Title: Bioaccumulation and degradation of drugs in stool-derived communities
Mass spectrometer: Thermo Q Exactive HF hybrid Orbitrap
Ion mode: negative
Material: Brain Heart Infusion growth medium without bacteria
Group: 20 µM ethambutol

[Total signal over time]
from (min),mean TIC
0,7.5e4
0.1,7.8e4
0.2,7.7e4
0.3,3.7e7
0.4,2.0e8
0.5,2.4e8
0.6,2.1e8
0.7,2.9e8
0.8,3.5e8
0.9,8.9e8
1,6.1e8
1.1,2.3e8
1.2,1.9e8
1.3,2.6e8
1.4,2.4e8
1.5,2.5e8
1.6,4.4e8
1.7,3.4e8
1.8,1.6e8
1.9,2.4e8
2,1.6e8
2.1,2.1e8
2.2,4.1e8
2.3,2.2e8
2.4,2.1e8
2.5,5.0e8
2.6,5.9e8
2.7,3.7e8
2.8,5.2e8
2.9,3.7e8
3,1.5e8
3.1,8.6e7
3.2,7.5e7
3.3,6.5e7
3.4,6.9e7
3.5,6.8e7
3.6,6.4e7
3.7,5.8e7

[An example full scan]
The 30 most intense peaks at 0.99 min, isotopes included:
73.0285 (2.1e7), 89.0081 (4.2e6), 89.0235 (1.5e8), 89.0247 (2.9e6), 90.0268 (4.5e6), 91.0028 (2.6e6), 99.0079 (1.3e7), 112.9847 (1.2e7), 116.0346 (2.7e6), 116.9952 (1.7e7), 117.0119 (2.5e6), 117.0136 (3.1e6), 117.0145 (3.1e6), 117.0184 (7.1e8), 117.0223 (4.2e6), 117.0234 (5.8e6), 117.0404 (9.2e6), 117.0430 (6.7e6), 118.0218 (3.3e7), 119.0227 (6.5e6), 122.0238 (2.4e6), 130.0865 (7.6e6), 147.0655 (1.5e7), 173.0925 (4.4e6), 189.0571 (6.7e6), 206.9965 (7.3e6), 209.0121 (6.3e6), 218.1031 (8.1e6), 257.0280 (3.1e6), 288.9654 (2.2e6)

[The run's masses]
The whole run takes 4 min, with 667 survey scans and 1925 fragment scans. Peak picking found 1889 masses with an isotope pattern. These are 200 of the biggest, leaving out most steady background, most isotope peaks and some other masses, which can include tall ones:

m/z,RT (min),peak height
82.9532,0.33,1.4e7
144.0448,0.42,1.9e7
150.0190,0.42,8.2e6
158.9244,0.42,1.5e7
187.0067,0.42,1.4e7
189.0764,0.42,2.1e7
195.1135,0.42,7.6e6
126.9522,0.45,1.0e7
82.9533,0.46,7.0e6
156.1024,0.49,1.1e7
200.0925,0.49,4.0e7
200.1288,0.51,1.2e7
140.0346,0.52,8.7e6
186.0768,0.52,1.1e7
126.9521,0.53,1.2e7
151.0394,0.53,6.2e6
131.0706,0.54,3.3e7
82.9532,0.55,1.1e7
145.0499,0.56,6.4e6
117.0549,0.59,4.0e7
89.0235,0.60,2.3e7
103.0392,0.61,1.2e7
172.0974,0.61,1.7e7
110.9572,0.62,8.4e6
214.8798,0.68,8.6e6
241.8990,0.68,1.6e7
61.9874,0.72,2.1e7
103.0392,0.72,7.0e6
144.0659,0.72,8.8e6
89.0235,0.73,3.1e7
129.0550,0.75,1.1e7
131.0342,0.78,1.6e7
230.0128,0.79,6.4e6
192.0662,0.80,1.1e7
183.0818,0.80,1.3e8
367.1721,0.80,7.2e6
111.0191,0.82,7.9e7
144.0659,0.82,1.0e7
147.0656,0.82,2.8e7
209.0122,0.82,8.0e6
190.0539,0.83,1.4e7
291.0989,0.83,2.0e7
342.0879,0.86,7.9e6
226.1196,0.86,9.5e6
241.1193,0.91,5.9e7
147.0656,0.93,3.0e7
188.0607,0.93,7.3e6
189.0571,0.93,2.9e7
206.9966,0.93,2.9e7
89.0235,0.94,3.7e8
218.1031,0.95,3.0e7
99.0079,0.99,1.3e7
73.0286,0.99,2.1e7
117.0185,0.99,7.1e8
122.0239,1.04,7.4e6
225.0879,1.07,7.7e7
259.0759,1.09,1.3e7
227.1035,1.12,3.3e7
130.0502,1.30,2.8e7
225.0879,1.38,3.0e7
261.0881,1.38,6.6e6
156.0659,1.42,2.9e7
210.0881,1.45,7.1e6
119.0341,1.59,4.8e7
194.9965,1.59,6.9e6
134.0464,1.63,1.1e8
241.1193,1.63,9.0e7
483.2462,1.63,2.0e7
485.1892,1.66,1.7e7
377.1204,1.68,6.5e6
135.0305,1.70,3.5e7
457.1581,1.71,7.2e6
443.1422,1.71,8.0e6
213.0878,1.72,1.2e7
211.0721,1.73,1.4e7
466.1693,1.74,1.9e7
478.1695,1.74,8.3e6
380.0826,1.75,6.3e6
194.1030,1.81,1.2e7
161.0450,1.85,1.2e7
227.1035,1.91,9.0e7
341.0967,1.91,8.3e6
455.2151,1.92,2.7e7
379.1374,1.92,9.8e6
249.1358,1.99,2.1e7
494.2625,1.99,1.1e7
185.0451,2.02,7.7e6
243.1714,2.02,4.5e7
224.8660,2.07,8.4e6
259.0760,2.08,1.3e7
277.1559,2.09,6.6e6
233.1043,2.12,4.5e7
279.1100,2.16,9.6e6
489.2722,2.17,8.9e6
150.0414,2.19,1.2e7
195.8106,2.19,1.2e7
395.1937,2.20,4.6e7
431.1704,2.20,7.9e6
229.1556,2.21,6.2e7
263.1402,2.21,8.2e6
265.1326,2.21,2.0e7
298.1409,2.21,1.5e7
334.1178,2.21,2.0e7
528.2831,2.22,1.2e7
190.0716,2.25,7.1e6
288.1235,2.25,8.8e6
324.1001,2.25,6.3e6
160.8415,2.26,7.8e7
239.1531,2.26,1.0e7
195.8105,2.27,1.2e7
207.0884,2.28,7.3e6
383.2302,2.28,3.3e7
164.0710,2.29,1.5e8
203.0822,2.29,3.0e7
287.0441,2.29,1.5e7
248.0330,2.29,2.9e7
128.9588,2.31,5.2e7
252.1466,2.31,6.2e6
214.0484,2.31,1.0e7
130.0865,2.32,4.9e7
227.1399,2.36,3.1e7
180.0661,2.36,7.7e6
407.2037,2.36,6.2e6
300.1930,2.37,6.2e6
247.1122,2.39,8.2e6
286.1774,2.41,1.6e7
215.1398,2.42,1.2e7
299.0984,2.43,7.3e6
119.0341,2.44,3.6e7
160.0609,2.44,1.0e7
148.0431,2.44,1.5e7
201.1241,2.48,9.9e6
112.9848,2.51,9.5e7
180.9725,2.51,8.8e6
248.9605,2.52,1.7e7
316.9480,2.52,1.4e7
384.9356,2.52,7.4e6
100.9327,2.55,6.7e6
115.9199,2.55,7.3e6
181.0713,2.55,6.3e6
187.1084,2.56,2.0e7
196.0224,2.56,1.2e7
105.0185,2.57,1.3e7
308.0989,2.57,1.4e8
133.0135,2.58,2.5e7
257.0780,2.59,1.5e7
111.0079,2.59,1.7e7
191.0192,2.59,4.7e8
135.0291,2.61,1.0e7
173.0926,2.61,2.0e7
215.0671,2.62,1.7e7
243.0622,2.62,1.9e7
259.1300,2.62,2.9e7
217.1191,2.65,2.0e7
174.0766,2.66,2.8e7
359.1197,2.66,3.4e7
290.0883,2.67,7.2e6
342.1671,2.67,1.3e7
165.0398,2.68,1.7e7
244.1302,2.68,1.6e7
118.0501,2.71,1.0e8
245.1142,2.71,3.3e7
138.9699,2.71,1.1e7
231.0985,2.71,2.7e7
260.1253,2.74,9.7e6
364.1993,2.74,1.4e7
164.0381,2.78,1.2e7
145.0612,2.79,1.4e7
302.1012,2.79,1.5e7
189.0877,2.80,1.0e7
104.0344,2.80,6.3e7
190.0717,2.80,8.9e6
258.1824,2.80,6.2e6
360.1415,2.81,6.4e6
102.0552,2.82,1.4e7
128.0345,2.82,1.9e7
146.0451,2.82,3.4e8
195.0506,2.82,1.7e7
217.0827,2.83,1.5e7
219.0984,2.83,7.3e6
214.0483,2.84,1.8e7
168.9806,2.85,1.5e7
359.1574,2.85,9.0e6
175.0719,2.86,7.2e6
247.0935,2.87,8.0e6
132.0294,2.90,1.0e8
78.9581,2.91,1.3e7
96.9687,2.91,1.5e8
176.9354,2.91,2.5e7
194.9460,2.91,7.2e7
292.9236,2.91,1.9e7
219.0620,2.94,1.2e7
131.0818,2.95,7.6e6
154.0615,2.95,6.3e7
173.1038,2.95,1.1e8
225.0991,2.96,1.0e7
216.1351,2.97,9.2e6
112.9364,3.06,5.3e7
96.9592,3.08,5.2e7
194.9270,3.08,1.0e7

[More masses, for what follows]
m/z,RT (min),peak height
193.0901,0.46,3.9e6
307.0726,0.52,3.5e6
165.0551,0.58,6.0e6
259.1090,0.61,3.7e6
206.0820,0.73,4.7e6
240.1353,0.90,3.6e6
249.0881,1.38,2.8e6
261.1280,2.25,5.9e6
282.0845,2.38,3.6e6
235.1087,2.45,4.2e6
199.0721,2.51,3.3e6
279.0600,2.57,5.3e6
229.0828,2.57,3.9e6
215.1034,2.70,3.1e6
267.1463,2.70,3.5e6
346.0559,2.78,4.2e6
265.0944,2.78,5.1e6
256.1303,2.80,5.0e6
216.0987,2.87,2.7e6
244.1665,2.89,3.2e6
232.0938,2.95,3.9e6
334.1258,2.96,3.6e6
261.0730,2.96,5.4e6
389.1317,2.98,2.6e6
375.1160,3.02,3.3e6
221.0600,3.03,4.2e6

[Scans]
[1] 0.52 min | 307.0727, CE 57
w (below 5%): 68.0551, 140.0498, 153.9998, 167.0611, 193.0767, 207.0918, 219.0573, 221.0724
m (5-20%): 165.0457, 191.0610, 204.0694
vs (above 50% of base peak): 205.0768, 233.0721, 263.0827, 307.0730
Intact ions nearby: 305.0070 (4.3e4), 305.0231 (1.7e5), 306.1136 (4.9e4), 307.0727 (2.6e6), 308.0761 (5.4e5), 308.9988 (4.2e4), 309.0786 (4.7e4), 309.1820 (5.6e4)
[M-H]- of C17H12N2O4, probably Flazin, O=C(O)c1cc2c([nH]c3ccccc32)c(-c2ccc(CO)o2)n1. Estimated probability 0.75. Likely class: Harmala alkaloids.
Peaks: m/z 167.0611 C11H7N2-; m/z 191.0610 C13H7N2-; m/z 193.0767 C13H9N2-; m/z 205.0768 C14H9N2-; m/z 207.0918 C14H11N2- (loss of C3O4); m/z 233.0721 C15H9N2O- (loss of C2H2O3); m/z 263.0827 C16H11N2O2- (loss of CO2); m/z 307.0730 C17H11N2O4- precursor
Chance of each structure for C17H12N2O4 [M-H]-: Flazin, O=C(O)c1cc2c([nH]c3ccccc32)c(-c2ccc(CO)o2)n1 (75%); other (25%)

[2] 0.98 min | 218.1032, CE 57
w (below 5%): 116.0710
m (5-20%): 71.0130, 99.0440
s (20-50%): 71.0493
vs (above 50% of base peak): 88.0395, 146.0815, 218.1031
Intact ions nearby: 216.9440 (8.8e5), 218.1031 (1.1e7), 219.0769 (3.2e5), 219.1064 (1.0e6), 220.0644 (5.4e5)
Putatively pantothenic acid (C9H17NO5, [M-H]-): CC(C)(CO)C(O)C(=O)NCCC(=O)O. (Organooxygen compounds).
Peaks: m/z 71.0130 C3H3O2-; m/z 71.0493 C4H7O- from *C(C)(C)CO; m/z 88.0395 C3H6NO2-; m/z 99.0440 C5H7O2-; m/z 116.0710 C5H10NO2-; m/z 146.0815 C6H12NO3- from *NC(=O)C(O)C(C)(C)CO; m/z 218.1031 C9H16NO5- precursor

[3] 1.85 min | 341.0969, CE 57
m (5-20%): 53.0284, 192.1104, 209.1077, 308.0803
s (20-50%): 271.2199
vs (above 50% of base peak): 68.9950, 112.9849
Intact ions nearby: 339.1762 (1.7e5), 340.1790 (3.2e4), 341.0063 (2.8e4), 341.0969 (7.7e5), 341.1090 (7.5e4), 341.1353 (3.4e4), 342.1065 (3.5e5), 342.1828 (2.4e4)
[M+CF3COO]- of C10H16N2O4; probably Pyroglutamylvaline, CC(C)C(NC(=O)C1CCC(=O)N1)C(=O)O or a near isomer. Estimated probability 0.79. Likely class: Carboxylic acids and derivatives. This ion alone may not settle the call.
Peaks: m/z 68.9950 CF3-; m/z 112.9849 C2F3O2-

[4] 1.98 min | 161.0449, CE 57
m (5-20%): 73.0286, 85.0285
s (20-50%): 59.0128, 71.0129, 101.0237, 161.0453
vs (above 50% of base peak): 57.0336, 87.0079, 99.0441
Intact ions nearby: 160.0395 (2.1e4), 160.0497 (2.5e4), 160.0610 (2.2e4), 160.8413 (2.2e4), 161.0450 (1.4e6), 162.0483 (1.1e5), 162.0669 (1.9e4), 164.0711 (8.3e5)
C6H10O5, [M-H]-: Meglutol or an isomer (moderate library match). CC(O)(CC(=O)O)CC(=O)O. Class: Lipids and lipid-like molecules / Fatty Acyls.
Peaks: m/z 57.0336 C3H5O-; m/z 59.0128 C2H3O2-; m/z 73.0286 C3H5O2- (loss of C3H4O3); m/z 99.0441 C5H7O2- (loss of CH2O3); m/z 101.0237 C4H5O3- (loss of C2H4O2); m/z 161.0453 C6H9O5- precursor

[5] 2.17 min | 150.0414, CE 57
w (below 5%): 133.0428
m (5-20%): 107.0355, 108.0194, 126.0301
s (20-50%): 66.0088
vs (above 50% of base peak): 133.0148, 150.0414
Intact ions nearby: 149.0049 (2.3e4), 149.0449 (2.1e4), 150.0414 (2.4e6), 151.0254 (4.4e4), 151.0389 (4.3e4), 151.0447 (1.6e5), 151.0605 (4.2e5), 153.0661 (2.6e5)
[M-H]-, C5H5N5O, Nc1nc2nc[nH]c2c(=O)[nH]1, guanine [level 2]. (Organoheterocyclic compounds > Imidazopyrimidines).
Peaks: m/z 107.0355 C4H3N4- (loss of HNCO); m/z 108.0194 C4H2N3O- (loss of CH2N2); m/z 150.0414 C5H4N5O- precursor

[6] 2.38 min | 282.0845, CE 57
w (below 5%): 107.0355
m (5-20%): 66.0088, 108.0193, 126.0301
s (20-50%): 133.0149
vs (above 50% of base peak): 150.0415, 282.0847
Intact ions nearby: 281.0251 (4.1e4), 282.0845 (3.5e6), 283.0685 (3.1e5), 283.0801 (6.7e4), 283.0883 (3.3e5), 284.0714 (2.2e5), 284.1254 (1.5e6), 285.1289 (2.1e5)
Level 2: Guanosine | C10H13N5O5 | [M-H]- | Nc1nc(=O)c2ncn(C3OC(CO)C(O)C3O)c2[nH]1. (Nucleosides, nucleotides, and analogues / Purine nucleosides).
Peaks: m/z 108.0193 C4H2N3O-; m/z 126.0301 C4H4N3O2-; m/z 150.0415 C5H4N5O- from *n1cnc2c(=O)nc(N)[nH]c21; m/z 282.0847 C10H12N5O5- precursor

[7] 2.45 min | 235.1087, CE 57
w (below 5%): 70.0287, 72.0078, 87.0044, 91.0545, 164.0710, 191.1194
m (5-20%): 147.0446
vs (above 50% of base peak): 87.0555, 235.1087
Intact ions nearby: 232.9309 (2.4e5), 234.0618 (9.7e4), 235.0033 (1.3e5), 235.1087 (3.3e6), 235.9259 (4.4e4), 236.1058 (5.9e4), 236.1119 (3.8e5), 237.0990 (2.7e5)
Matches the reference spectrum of Ala-phe. Formula C12H16N2O3, ion [M-H]-, structure CC(N)C(=O)NC(Cc1ccccc1)C(=O)O. Belongs to Carboxylic acids and derivatives.
Peaks: m/z 87.0555 C3H7N2O-; m/z 91.0545 C7H7- from *Cc1ccccc1; m/z 147.0446 C9H7O2- from *C(Cc1ccccc1)C(=O)O; m/z 164.0710 C9H10NO2- from *NC(Cc1ccccc1)C(=O)O; m/z 191.1194 C11H15N2O- (loss of CO2); m/z 235.1087 C12H15N2O3- precursor

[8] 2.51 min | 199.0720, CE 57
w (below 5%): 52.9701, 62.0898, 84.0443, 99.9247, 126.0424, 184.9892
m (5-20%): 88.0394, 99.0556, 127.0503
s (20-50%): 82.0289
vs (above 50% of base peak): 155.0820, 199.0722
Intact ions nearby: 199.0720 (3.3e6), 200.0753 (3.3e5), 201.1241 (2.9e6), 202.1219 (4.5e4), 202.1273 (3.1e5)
[M-H]- of C8H12N2O4; probably 2-[[(2S)-5-oxopyrrolidine-2-carbonyl]amino]propanoic acid, CC(NC(=O)C1CCC(=O)N1)C(=O)O or a near isomer. Estimated probability 0.73. Likely class: Carboxylic acids and derivatives.
Peaks: m/z 82.0289 C4H4NO-; m/z 84.0443 C4H6NO-; m/z 88.0394 C3H6NO2-; m/z 99.0556 C4H7N2O-; m/z 127.0503 C5H7N2O2- (loss of C3H4O2); m/z 155.0820 C7H11N2O2- (loss of CO2); m/z 199.0722 C8H11N2O4- precursor

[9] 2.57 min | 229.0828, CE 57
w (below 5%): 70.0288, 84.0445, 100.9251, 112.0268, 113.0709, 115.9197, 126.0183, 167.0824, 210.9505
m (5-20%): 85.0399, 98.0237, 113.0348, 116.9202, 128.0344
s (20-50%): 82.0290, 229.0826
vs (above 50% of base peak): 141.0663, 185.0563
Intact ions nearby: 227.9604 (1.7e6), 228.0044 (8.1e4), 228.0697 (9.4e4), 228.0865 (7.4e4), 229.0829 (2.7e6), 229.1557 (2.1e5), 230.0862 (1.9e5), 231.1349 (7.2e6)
[M-H]- of C9H14N2O5; probably CC(O)C(NC(=O)C1CCC(=O)N1)C(=O)O or a near isomer. Estimated probability 0.72. Likely class: Carboxylic acids and derivatives.
Peaks: m/z 82.0290 C4H4NO-; m/z 84.0445 C4H6NO-; m/z 85.0399 C3H5N2O-; m/z 98.0237 C4H4NO2-; m/z 113.0348 C4H5N2O2-; m/z 113.0709 C5H9N2O-; m/z 128.0344 C5H6NO3-; m/z 141.0663 C6H9N2O2- (loss of C3H4O3); m/z 185.0563 C7H9N2O4- (loss of C2H4O); m/z 229.0826 C9H13N2O5- precursor

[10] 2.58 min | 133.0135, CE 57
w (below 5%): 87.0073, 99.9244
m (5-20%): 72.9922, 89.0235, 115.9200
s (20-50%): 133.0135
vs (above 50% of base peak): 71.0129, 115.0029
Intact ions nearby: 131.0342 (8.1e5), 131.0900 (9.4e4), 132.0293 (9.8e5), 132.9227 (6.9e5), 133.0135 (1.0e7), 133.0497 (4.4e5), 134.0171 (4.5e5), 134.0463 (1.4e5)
Putatively Malic acid (C4H6O5, [M-H]-): O=C(O)CC(O)C(=O)O. Compound class: Hydroxy acids and derivatives.
Peaks: m/z 71.0129 C3H3O2- (loss of CH2O3); m/z 72.9922 C2HO3- (loss of C2H4O2); m/z 87.0073 C3H3O3- (loss of CH2O2); m/z 89.0235 C3H5O3- (loss of CO2); m/z 115.0029 C4H3O4- (loss of H2O); m/z 133.0135 C4H5O5- precursor

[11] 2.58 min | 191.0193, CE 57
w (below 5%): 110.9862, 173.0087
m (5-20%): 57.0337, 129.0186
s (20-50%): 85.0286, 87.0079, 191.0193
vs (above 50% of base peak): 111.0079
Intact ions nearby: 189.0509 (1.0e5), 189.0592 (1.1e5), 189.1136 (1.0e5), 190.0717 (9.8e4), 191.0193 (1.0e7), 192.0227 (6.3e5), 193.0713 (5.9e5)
[M-H]-, C6H8O7, C(O)(CC(=O)O)(CC(=O)O)C(=O)O, Citric acid [level 2]. (Organic acids and derivatives / Carboxylic acids and derivatives).
Peaks: m/z 57.0337 C3H5O-; m/z 85.0286 C4H5O2-; m/z 87.0079 C3H3O3-; m/z 111.0079 C5H3O3- (loss of CH4O4); m/z 129.0186 C5H5O4- (loss of CH2O3); m/z 173.0087 C6H5O6- (loss of H2O); m/z 191.0193 C6H7O7- precursor

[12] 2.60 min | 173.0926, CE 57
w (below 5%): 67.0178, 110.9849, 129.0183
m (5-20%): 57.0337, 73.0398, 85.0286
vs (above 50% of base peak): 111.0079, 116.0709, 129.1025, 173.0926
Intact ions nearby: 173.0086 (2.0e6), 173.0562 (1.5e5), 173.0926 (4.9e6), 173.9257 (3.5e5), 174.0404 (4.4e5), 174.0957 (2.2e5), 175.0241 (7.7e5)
[M-H]- of C7H14N2O3; a weak lead is Gly-Val, CC(C)C(NC(=O)CN)C(=O)O or something close to it. Estimated probability 0.69. Likely class: Carboxylic acids and derivatives.
Peaks: m/z 57.0337 C3H5O-; m/z 73.0398 C2H5N2O-; m/z 85.0286 C4H5O2- (loss of C3H8N2O); m/z 116.0709 C5H10NO2- (loss of C2H3NO); m/z 129.1025 C6H13N2O- (loss of CO2); m/z 173.0926 C7H13N2O3- precursor

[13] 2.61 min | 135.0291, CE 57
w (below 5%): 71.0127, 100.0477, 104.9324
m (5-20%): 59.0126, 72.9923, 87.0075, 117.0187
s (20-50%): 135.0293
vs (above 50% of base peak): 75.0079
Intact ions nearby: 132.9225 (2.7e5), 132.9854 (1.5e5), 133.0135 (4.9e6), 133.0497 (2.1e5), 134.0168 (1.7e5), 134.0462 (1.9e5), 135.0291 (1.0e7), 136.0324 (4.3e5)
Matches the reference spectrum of Threonic acid. Formula C4H8O5, ion [M-H]-, structure O=C(O)C(O)C(O)CO. Compound class: Organic oxygen compounds / Organooxygen compounds.
Peaks: m/z 59.0126 C2H3O2- acetate or sugar cross-ring ion; m/z 71.0127 C3H3O2- (loss of CH2O2 + H2O); m/z 72.9923 C2HO3- (loss of C2H6O2); m/z 75.0079 C2H3O3- (loss of C2H4O2); m/z 87.0075 C3H3O3- (loss of CH4O2); m/z 117.0187 C4H5O4- (loss of H2O); m/z 135.0293 C4H7O5- precursor

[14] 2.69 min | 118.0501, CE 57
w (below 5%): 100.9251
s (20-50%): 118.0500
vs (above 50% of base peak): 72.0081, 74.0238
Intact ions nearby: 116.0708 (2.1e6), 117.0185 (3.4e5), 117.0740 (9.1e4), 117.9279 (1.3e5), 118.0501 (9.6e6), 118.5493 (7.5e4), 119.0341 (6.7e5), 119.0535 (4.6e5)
C4H9NO3, seen as [M-H]-; assigned to threonine, CC(O)C(N)C(=O)O. Estimated probability 0.93. Likely class: Carboxylic acids and derivatives.
Peaks: m/z 72.0081 C2H2NO2- (loss of C2H6O); m/z 74.0238 C2H4NO2- glycinate; m/z 118.0500 C4H8NO3- precursor
Chance of each structure for C4H9NO3 [M-H]-: threonine, CC(O)C(N)C(=O)O (93%); other (7%)

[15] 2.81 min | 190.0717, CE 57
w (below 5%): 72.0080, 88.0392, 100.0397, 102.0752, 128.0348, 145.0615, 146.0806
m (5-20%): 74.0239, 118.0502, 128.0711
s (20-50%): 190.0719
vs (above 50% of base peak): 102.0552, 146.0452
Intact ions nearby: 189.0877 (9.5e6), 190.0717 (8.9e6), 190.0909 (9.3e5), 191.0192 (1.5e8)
Tentatively N-lactoylthreonine, CC(O)C(=O)NC(C(=O)O)C(C)O (C7H13NO5, [M-H]-). Estimated probability 0.64. Likely class: Carboxylic acids and derivatives.
Peaks: m/z 74.0239 C2H4NO2-; m/z 88.0392 C3H6NO2-; m/z 100.0397 C4H6NO2- (loss of C3H6O3); m/z 102.0552 C4H8NO2- (loss of C3H4O3); m/z 118.0502 C4H8NO3- (loss of C3H4O2); m/z 128.0348 C5H6NO3- (loss of C2H6O2); m/z 128.0711 C6H10NO2- (loss of CH2O3); m/z 146.0452 C5H8NO4- (loss of C2H4O); m/z 146.0806 C6H12NO3- (loss of CO2); m/z 190.0719 C7H12NO5- precursor
Chance of each structure for C7H13NO5 [M-H]-: N-lactoylthreonine, CC(O)C(=O)NC(C(=O)O)C(C)O (64%); other (36%)

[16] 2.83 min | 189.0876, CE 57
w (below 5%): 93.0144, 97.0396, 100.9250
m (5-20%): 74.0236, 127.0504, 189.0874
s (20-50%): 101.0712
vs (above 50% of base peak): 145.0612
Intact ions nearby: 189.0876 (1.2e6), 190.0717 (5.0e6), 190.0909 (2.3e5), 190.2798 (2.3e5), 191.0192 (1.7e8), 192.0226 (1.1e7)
[M-H]- of C7H14N2O4; a weak lead is alanyl-threonine, CC(N)C(=O)NC(C(=O)O)C(C)O or something close to it. Estimated probability 0.68. Likely class: Carboxylic acids and derivatives.
Peaks: m/z 74.0236 C2H4NO2-; m/z 97.0396 C4H5N2O- (loss of C3H8O3); m/z 101.0712 C4H9N2O- (loss of C3H4O3); m/z 127.0504 C5H7N2O2- (loss of C2H6O2); m/z 145.0612 C5H9N2O3- (loss of C2H4O); m/z 189.0874 C7H13N2O4- precursor

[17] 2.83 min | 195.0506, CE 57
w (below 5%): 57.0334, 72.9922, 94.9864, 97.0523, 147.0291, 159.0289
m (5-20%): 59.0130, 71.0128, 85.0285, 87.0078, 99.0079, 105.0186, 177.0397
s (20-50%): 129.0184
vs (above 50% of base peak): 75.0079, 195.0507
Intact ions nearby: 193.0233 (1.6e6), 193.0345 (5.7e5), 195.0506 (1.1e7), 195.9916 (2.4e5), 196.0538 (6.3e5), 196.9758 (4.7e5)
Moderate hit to Gluconic acid, O=C(O)C(O)C(O)C(O)C(O)CO; C6H12O7 as [M-H]-. The formula is firmer than the structure. Class: Organooxygen compounds.
Peaks: m/z 57.0334 C3H5O-; m/z 59.0130 C2H3O2-; m/z 71.0128 C3H3O2-; m/z 72.9922 C2HO3-; m/z 75.0079 C2H3O3-; m/z 85.0285 C4H5O2-; m/z 87.0078 C3H3O3-; m/z 99.0079 C4H3O3-; m/z 129.0184 C5H5O4-; m/z 159.0289 C6H7O5- (loss of 2 H2O); m/z 177.0397 C6H9O6- (loss of H2O); m/z 195.0507 C6H11O7- precursor

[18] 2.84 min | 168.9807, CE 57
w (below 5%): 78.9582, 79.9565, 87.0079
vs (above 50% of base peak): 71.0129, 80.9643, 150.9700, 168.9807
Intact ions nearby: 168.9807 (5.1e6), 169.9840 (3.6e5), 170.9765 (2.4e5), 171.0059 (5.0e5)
[M-H]- of C3H6O6S, probably 3-sulfolactic acid, O=C(O)C(O)CS(=O)(=O)O. Estimated probability 0.77.
Peaks: m/z 71.0129 C3H3O2- (loss of H2O4S); m/z 80.9643 HO3S- (loss of C3H4O3); m/z 150.9700 C3H3O5S- (loss of H2O); m/z 168.9807 C3H5O6S- precursor
Chance of each structure for C3H6O6S [M-H]-: 3-sulfolactic acid, O=C(O)C(O)CS(=O)(=O)O (77%); other (23%)

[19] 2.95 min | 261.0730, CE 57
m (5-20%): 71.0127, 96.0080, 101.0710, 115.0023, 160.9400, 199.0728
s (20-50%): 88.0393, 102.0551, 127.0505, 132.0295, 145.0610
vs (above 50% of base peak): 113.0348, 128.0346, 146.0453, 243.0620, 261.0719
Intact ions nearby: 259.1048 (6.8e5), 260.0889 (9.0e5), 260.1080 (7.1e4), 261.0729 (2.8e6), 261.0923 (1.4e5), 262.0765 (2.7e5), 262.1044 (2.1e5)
Level 3: C9H14N2O7 | [M-H]- | Asp-Glu or isomer | NC(CC(=O)O)C(=O)NC(CCC(=O)O)C(=O)O. Compound class: Organic acids and derivatives / Carboxylic acids and derivatives.
Peaks: m/z 96.0080 C4H2NO2-; m/z 102.0551 C4H8NO2-; m/z 113.0348 C4H5N2O2-; m/z 128.0346 C5H6NO3-; m/z 146.0453 C5H8NO4-; m/z 199.0728 C8H11N2O4- (loss of CH2O3); m/z 243.0620 C9H11N2O6- (loss of H2O); m/z 261.0719 C9H13N2O7- precursor

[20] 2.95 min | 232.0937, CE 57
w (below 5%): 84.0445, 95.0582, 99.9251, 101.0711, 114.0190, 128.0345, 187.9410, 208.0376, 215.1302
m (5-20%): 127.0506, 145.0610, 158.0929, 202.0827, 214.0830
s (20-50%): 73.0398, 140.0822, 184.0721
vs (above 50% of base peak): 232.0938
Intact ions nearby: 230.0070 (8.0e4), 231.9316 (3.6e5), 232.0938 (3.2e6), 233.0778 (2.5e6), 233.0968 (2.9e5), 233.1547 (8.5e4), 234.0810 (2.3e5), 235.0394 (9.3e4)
[M-H]- of C8H15N3O5; a weak lead is Ser-Gln, NC(=O)CCC(NC(=O)C(N)CO)C(=O)O or something close to it. Estimated probability 0.70. Likely class: Carboxylic acids and derivatives.
Peaks: m/z 73.0398 C2H5N2O-; m/z 84.0445 C4H6NO-; m/z 101.0711 C4H9N2O-; m/z 114.0190 C4H4NO3-; m/z 127.0506 C5H7N2O2-; m/z 128.0345 C5H6NO3-; m/z 140.0822 C6H10N3O- (loss of C2H4O4); m/z 145.0610 C5H9N2O3- (loss of C3H5NO2); m/z 158.0929 C6H12N3O2- (loss of C2H2O3); m/z 184.0721 C7H10N3O3- (loss of CH4O2); m/z 202.0827 C7H12N3O4- (loss of CH2O); m/z 214.0830 C8H12N3O4- (loss of H2O); m/z 232.0938 C8H14N3O5- precursor

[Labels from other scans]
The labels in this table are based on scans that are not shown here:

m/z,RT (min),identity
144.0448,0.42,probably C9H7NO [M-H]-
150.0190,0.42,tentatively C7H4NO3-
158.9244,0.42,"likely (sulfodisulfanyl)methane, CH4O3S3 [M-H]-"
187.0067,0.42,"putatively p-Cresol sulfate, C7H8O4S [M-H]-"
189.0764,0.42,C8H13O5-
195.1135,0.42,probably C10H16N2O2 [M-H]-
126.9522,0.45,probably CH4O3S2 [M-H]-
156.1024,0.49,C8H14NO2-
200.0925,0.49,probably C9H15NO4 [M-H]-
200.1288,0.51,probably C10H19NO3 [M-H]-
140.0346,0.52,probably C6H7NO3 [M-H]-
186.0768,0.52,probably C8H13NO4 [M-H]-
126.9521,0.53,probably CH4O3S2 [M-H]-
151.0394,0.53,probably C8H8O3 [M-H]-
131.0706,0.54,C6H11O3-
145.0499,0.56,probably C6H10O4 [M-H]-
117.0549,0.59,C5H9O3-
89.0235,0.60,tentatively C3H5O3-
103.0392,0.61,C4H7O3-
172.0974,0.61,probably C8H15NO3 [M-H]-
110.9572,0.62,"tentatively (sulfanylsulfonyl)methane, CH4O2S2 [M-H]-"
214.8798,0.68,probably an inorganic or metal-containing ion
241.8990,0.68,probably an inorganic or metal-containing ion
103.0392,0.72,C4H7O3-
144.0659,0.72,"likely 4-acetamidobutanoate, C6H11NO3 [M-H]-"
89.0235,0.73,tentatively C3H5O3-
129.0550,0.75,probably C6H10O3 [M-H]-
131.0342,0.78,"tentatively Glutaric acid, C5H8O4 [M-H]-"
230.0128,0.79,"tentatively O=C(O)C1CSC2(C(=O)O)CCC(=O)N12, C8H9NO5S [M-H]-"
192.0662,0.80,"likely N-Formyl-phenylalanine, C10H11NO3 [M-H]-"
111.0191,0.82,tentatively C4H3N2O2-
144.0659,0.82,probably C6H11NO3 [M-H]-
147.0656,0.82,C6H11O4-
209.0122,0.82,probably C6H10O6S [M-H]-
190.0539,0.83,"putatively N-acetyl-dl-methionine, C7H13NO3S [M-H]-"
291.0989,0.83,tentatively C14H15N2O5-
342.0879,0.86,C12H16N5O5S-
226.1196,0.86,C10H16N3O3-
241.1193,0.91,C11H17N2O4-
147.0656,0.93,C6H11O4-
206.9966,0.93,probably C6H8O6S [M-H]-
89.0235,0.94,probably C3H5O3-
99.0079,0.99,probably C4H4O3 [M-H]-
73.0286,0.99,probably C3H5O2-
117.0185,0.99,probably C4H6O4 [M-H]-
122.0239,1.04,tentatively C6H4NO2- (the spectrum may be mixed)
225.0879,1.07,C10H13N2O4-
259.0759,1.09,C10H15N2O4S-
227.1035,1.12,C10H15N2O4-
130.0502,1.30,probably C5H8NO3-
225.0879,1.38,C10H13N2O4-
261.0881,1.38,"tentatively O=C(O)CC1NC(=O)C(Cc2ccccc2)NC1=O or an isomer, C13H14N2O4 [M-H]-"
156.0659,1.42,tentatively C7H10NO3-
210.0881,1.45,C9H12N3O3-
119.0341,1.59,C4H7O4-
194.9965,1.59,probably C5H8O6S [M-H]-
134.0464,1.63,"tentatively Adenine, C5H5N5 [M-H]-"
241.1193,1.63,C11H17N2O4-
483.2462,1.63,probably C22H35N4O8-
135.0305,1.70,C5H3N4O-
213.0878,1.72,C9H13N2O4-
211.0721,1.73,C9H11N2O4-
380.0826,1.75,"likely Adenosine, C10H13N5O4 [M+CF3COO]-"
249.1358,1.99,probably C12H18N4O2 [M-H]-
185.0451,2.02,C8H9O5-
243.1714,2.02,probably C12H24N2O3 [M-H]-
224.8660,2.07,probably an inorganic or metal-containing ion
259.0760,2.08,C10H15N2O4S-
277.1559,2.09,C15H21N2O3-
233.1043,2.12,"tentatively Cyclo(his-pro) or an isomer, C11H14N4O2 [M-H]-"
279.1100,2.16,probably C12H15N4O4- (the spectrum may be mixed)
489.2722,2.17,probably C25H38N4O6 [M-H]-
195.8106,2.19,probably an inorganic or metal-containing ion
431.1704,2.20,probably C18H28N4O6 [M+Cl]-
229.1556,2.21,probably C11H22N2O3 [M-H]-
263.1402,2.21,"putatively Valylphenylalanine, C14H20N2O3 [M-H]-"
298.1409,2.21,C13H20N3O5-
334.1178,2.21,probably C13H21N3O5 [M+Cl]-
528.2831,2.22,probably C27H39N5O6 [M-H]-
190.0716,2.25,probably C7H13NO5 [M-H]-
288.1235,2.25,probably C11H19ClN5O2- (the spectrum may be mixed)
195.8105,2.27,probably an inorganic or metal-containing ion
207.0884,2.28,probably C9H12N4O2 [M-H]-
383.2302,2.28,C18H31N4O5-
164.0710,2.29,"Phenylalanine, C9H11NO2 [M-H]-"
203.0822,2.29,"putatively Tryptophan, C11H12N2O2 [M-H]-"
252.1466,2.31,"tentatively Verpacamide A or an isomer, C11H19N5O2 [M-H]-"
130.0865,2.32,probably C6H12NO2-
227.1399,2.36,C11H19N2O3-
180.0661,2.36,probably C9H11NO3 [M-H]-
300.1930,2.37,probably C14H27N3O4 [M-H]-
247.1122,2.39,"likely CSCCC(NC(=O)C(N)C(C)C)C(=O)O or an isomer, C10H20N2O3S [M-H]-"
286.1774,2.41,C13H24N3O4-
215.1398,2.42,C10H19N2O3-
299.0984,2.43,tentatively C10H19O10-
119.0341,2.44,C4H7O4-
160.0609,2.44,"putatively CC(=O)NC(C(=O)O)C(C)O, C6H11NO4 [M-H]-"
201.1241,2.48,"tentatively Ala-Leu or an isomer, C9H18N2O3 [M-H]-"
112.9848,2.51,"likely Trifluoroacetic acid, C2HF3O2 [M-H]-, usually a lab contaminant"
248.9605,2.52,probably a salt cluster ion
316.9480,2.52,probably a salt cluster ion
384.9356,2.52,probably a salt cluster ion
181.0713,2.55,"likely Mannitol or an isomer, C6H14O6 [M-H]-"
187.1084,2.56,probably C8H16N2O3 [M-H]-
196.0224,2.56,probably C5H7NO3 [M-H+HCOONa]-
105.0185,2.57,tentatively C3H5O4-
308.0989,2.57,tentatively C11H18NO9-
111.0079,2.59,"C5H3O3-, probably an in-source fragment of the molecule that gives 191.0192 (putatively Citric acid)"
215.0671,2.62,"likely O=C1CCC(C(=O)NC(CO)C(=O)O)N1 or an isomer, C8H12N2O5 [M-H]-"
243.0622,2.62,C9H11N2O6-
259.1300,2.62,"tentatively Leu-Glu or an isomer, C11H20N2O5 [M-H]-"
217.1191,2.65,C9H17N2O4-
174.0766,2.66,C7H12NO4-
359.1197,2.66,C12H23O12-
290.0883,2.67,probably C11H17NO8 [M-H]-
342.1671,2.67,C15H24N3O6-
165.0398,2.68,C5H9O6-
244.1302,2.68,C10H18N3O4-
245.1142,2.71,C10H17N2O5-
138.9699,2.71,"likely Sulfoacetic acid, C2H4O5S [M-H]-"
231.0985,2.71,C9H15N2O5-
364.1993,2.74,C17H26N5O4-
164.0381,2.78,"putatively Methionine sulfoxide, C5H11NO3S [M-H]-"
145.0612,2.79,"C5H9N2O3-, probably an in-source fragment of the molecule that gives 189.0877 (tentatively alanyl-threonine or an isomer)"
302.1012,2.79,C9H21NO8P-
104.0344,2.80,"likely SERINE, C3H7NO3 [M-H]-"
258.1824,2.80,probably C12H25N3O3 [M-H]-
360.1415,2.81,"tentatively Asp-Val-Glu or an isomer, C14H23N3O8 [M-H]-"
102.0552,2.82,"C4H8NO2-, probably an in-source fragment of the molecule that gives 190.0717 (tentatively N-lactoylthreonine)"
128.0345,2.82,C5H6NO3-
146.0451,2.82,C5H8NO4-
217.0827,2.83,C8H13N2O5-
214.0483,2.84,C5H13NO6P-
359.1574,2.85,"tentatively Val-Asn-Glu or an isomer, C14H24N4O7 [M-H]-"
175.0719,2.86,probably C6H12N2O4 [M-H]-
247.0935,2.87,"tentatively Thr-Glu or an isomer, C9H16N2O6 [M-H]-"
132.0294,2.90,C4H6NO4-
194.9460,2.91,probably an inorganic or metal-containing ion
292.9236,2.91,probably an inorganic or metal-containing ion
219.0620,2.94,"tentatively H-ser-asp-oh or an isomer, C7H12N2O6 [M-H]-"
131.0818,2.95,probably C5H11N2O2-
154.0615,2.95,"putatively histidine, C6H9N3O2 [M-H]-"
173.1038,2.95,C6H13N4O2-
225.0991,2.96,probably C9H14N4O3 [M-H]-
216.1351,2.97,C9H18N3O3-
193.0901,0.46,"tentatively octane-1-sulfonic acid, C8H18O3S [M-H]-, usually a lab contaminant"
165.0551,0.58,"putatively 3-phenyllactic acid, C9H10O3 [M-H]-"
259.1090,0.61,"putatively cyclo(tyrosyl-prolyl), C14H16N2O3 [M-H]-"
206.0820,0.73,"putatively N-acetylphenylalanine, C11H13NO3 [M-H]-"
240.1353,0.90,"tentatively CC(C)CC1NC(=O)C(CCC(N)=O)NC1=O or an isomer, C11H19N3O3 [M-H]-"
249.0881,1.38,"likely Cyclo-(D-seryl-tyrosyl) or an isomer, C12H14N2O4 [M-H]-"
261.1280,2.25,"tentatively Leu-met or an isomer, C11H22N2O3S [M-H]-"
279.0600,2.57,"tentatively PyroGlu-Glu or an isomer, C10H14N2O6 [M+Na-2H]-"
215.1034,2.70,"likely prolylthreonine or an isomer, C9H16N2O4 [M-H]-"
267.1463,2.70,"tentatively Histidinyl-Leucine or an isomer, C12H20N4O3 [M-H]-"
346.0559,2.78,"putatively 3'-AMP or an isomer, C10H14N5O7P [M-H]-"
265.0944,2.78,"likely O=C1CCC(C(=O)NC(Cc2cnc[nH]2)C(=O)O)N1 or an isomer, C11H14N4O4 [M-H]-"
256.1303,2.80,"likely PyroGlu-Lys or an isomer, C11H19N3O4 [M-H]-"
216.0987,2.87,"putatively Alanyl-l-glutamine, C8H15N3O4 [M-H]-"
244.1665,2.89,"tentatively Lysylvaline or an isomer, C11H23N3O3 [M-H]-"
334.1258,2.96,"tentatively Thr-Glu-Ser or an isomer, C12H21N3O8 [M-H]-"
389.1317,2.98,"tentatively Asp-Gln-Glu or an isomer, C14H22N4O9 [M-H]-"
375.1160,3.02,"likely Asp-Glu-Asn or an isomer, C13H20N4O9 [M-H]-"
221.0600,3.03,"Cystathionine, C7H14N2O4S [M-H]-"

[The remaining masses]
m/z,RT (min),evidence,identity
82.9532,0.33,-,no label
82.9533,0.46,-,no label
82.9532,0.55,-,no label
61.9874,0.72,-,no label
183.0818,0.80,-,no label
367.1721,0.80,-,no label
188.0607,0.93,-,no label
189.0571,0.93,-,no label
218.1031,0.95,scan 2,"putatively pantothenic acid, C9H17NO5 [M-H]-"
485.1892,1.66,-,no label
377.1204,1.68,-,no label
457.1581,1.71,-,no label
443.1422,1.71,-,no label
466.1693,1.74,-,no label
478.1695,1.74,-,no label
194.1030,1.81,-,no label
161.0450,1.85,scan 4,"tentatively Meglutol or an isomer, C6H10O5 [M-H]-"
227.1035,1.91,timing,probably [M-H]- of the molecule that gives 341.0967 (likely Pyroglutamylvaline or an isomer)
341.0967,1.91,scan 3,"likely Pyroglutamylvaline or an isomer, C10H16N2O4 [M+CF3COO]-"
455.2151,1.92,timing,probably [2M-H]- of the molecule that gives 341.0967 (likely Pyroglutamylvaline or an isomer)
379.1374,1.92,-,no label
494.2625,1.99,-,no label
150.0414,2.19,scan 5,"putatively guanine, C5H5N5O [M-H]-"
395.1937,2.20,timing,probably [M-H]- of the molecule that gives 431.1704 (C18H28N4O6)
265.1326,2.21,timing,probably [M+Cl]- of the molecule that gives 229.1556 (C11H22N2O3)
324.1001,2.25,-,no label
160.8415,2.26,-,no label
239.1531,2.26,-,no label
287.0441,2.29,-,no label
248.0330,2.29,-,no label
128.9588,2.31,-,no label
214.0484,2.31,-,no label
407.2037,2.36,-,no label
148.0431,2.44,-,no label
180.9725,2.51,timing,"probably [M-H+HCOONa]- of the molecule that gives 112.9848 (likely Trifluoroacetic acid), usually a lab contaminant"
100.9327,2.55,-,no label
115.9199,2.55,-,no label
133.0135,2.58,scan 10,"putatively Malic acid, C4H6O5 [M-H]-"
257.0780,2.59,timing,probably [M-H]- of the molecule that gives 279.0600 (tentatively PyroGlu-Glu or an isomer)
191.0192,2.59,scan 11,"putatively Citric acid, C6H8O7 [M-H]-"
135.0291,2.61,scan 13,"putatively Threonic acid, C4H8O5 [M-H]-"
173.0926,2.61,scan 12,"tentatively Gly-Val or an isomer, C7H14N2O3 [M-H]-"
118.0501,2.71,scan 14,"threonine, C4H9NO3 [M-H]-"
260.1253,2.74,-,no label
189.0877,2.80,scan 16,"tentatively alanyl-threonine or an isomer, C7H14N2O4 [M-H]-"
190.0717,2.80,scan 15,"tentatively N-lactoylthreonine, C7H13NO5 [M-H]-"
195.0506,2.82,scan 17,"tentatively Gluconic acid or an isomer, C6H12O7 [M-H]-"
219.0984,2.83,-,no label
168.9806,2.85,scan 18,"likely 3-sulfolactic acid, C3H6O6S [M-H]-"
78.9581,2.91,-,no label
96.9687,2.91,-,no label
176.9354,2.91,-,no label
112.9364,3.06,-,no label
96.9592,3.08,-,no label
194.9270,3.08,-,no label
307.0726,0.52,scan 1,"likely Flazin, C17H12N2O4 [M-H]-"
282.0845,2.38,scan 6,"putatively Guanosine, C10H13N5O5 [M-H]-"
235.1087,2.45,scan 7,"putatively Ala-phe, C12H16N2O3 [M-H]-"
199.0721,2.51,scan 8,"likely 2-[[(2S)-5-oxopyrrolidine-2-carbonyl]amino]propanoic acid or an isomer, C8H12N2O4 [M-H]-"
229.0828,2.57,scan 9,"likely CC(O)C(NC(=O)C1CCC(=O)N1)C(=O)O or an isomer, C9H14N2O5 [M-H]-"
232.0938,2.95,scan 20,"tentatively Ser-Gln or an isomer, C8H15N3O5 [M-H]-"
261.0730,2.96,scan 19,"tentatively Asp-Glu or an isomer, C9H14N2O7 [M-H]-"

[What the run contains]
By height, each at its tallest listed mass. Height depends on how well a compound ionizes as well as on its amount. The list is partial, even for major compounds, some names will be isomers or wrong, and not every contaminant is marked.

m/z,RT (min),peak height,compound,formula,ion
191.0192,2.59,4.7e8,putatively Citric acid,C6H8O7,[M-H]-
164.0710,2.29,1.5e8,Phenylalanine,C9H11NO2,[M-H]-
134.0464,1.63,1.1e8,tentatively Adenine,C5H5N5,[M-H]-
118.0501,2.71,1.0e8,threonine,C4H9NO3,[M-H]-
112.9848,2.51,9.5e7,"likely Trifluoroacetic acid, usually a lab contaminant",C2HF3O2,[M-H]-
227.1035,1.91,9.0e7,likely Pyroglutamylvaline or an isomer,C10H16N2O4,probably [M-H]-
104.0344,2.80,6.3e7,likely SERINE,C3H7NO3,[M-H]-
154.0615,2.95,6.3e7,putatively histidine,C6H9N3O2,[M-H]-
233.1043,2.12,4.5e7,tentatively Cyclo(his-pro) or an isomer,C11H14N4O2,[M-H]-
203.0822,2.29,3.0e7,putatively Tryptophan,C11H12N2O2,[M-H]-
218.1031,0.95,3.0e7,putatively pantothenic acid,C9H17NO5,[M-H]-
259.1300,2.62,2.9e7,tentatively Leu-Glu or an isomer,C11H20N2O5,[M-H]-
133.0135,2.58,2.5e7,putatively Malic acid,C4H6O5,[M-H]-
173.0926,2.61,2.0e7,tentatively Gly-Val or an isomer,C7H14N2O3,[M-H]-
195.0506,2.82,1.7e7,tentatively Gluconic acid or an isomer,C6H12O7,[M-H]-
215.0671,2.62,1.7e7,likely O=C1CCC(C(=O)NC(CO)C(=O)O)N1 or an isomer,C8H12N2O5,[M-H]-
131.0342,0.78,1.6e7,tentatively Glutaric acid,C5H8O4,[M-H]-
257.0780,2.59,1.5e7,tentatively PyroGlu-Glu or an isomer,C10H14N2O6,probably [M-H]-
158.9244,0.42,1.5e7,likely (sulfodisulfanyl)methane,CH4O3S3,[M-H]-
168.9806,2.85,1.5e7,likely 3-sulfolactic acid,C3H6O6S,[M-H]-
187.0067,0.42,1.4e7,putatively p-Cresol sulfate,C7H8O4S,[M-H]-
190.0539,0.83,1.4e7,putatively N-acetyl-dl-methionine,C7H13NO3S,[M-H]-
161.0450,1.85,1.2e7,tentatively Meglutol or an isomer,C6H10O5,[M-H]-
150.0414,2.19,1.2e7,putatively guanine,C5H5N5O,[M-H]-
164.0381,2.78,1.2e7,putatively Methionine sulfoxide,C5H11NO3S,[M-H]-
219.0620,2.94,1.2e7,tentatively H-ser-asp-oh or an isomer,C7H12N2O6,[M-H]-
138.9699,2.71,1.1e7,likely Sulfoacetic acid,C2H4O5S,[M-H]-
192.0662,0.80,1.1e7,likely N-Formyl-phenylalanine,C10H11NO3,[M-H]-
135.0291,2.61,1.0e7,putatively Threonic acid,C4H8O5,[M-H]-
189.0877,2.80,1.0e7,tentatively alanyl-threonine or an isomer,C7H14N2O4,[M-H]-
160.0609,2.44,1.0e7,putatively CC(=O)NC(C(=O)O)C(C)O,C6H11NO4,[M-H]-
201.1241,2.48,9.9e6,tentatively Ala-Leu or an isomer,C9H18N2O3,[M-H]-
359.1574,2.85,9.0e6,tentatively Val-Asn-Glu or an isomer,C14H24N4O7,[M-H]-
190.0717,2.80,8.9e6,tentatively N-lactoylthreonine,C7H13NO5,[M-H]-
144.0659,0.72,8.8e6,likely 4-acetamidobutanoate,C6H11NO3,[M-H]-
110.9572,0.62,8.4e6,tentatively (sulfanylsulfonyl)methane,CH4O2S2,[M-H]-
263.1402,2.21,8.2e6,putatively Valylphenylalanine,C14H20N2O3,[M-H]-
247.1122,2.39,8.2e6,likely CSCCC(NC(=O)C(N)C(C)C)C(=O)O or an isomer,C10H20N2O3S,[M-H]-
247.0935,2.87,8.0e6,tentatively Thr-Glu or an isomer,C9H16N2O6,[M-H]-
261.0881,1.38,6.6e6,tentatively O=C(O)CC1NC(=O)C(Cc2ccccc2)NC1=O or an isomer,C13H14N2O4,[M-H]-
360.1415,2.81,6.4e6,tentatively Asp-Val-Glu or an isomer,C14H23N3O8,[M-H]-
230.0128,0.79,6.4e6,tentatively O=C(O)C1CSC2(C(=O)O)CCC(=O)N12,C8H9NO5S,[M-H]-
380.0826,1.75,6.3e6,likely Adenosine,C10H13N5O4,[M+CF3COO]-
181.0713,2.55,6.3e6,likely Mannitol or an isomer,C6H14O6,[M-H]-
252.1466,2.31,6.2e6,tentatively Verpacamide A or an isomer,C11H19N5O2,[M-H]-
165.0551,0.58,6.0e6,putatively 3-phenyllactic acid,C9H10O3,[M-H]-
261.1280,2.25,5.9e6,tentatively Leu-met or an isomer,C11H22N2O3S,[M-H]-
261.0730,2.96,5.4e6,tentatively Asp-Glu or an isomer,C9H14N2O7,[M-H]-
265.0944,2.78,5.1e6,likely O=C1CCC(C(=O)NC(Cc2cnc[nH]2)C(=O)O)N1 or an isomer,C11H14N4O4,[M-H]-
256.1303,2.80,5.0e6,likely PyroGlu-Lys or an isomer,C11H19N3O4,[M-H]-
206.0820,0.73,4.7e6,putatively N-acetylphenylalanine,C11H13NO3,[M-H]-
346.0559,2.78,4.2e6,putatively 3'-AMP or an isomer,C10H14N5O7P,[M-H]-
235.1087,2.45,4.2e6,putatively Ala-phe,C12H16N2O3,[M-H]-
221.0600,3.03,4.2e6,Cystathionine,C7H14N2O4S,[M-H]-
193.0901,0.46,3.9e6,"tentatively octane-1-sulfonic acid, usually a lab contaminant",C8H18O3S,[M-H]-
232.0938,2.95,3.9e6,tentatively Ser-Gln or an isomer,C8H15N3O5,[M-H]-
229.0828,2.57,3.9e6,likely CC(O)C(NC(=O)C1CCC(=O)N1)C(=O)O or an isomer,C9H14N2O5,[M-H]-
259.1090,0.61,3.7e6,putatively cyclo(tyrosyl-prolyl),C14H16N2O3,[M-H]-
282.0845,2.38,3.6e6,putatively Guanosine,C10H13N5O5,[M-H]-
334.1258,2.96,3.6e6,tentatively Thr-Glu-Ser or an isomer,C12H21N3O8,[M-H]-
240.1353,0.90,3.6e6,tentatively CC(C)CC1NC(=O)C(CCC(N)=O)NC1=O or an isomer,C11H19N3O3,[M-H]-
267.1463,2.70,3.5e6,tentatively Histidinyl-Leucine or an isomer,C12H20N4O3,[M-H]-
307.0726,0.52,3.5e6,likely Flazin,C17H12N2O4,[M-H]-
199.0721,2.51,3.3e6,likely 2-[[(2S)-5-oxopyrrolidine-2-carbonyl]amino]propanoic acid or an isomer,C8H12N2O4,[M-H]-
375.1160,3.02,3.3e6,likely Asp-Glu-Asn or an isomer,C13H20N4O9,[M-H]-
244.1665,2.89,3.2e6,tentatively Lysylvaline or an isomer,C11H23N3O3,[M-H]-
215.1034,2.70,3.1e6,likely prolylthreonine or an isomer,C9H16N2O4,[M-H]-
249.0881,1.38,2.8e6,likely Cyclo-(D-seryl-tyrosyl) or an isomer,C12H14N2O4,[M-H]-
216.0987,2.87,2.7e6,putatively Alanyl-l-glutamine,C8H15N3O4,[M-H]-
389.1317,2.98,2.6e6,tentatively Asp-Gln-Glu or an isomer,C14H22N4O9,[M-H]-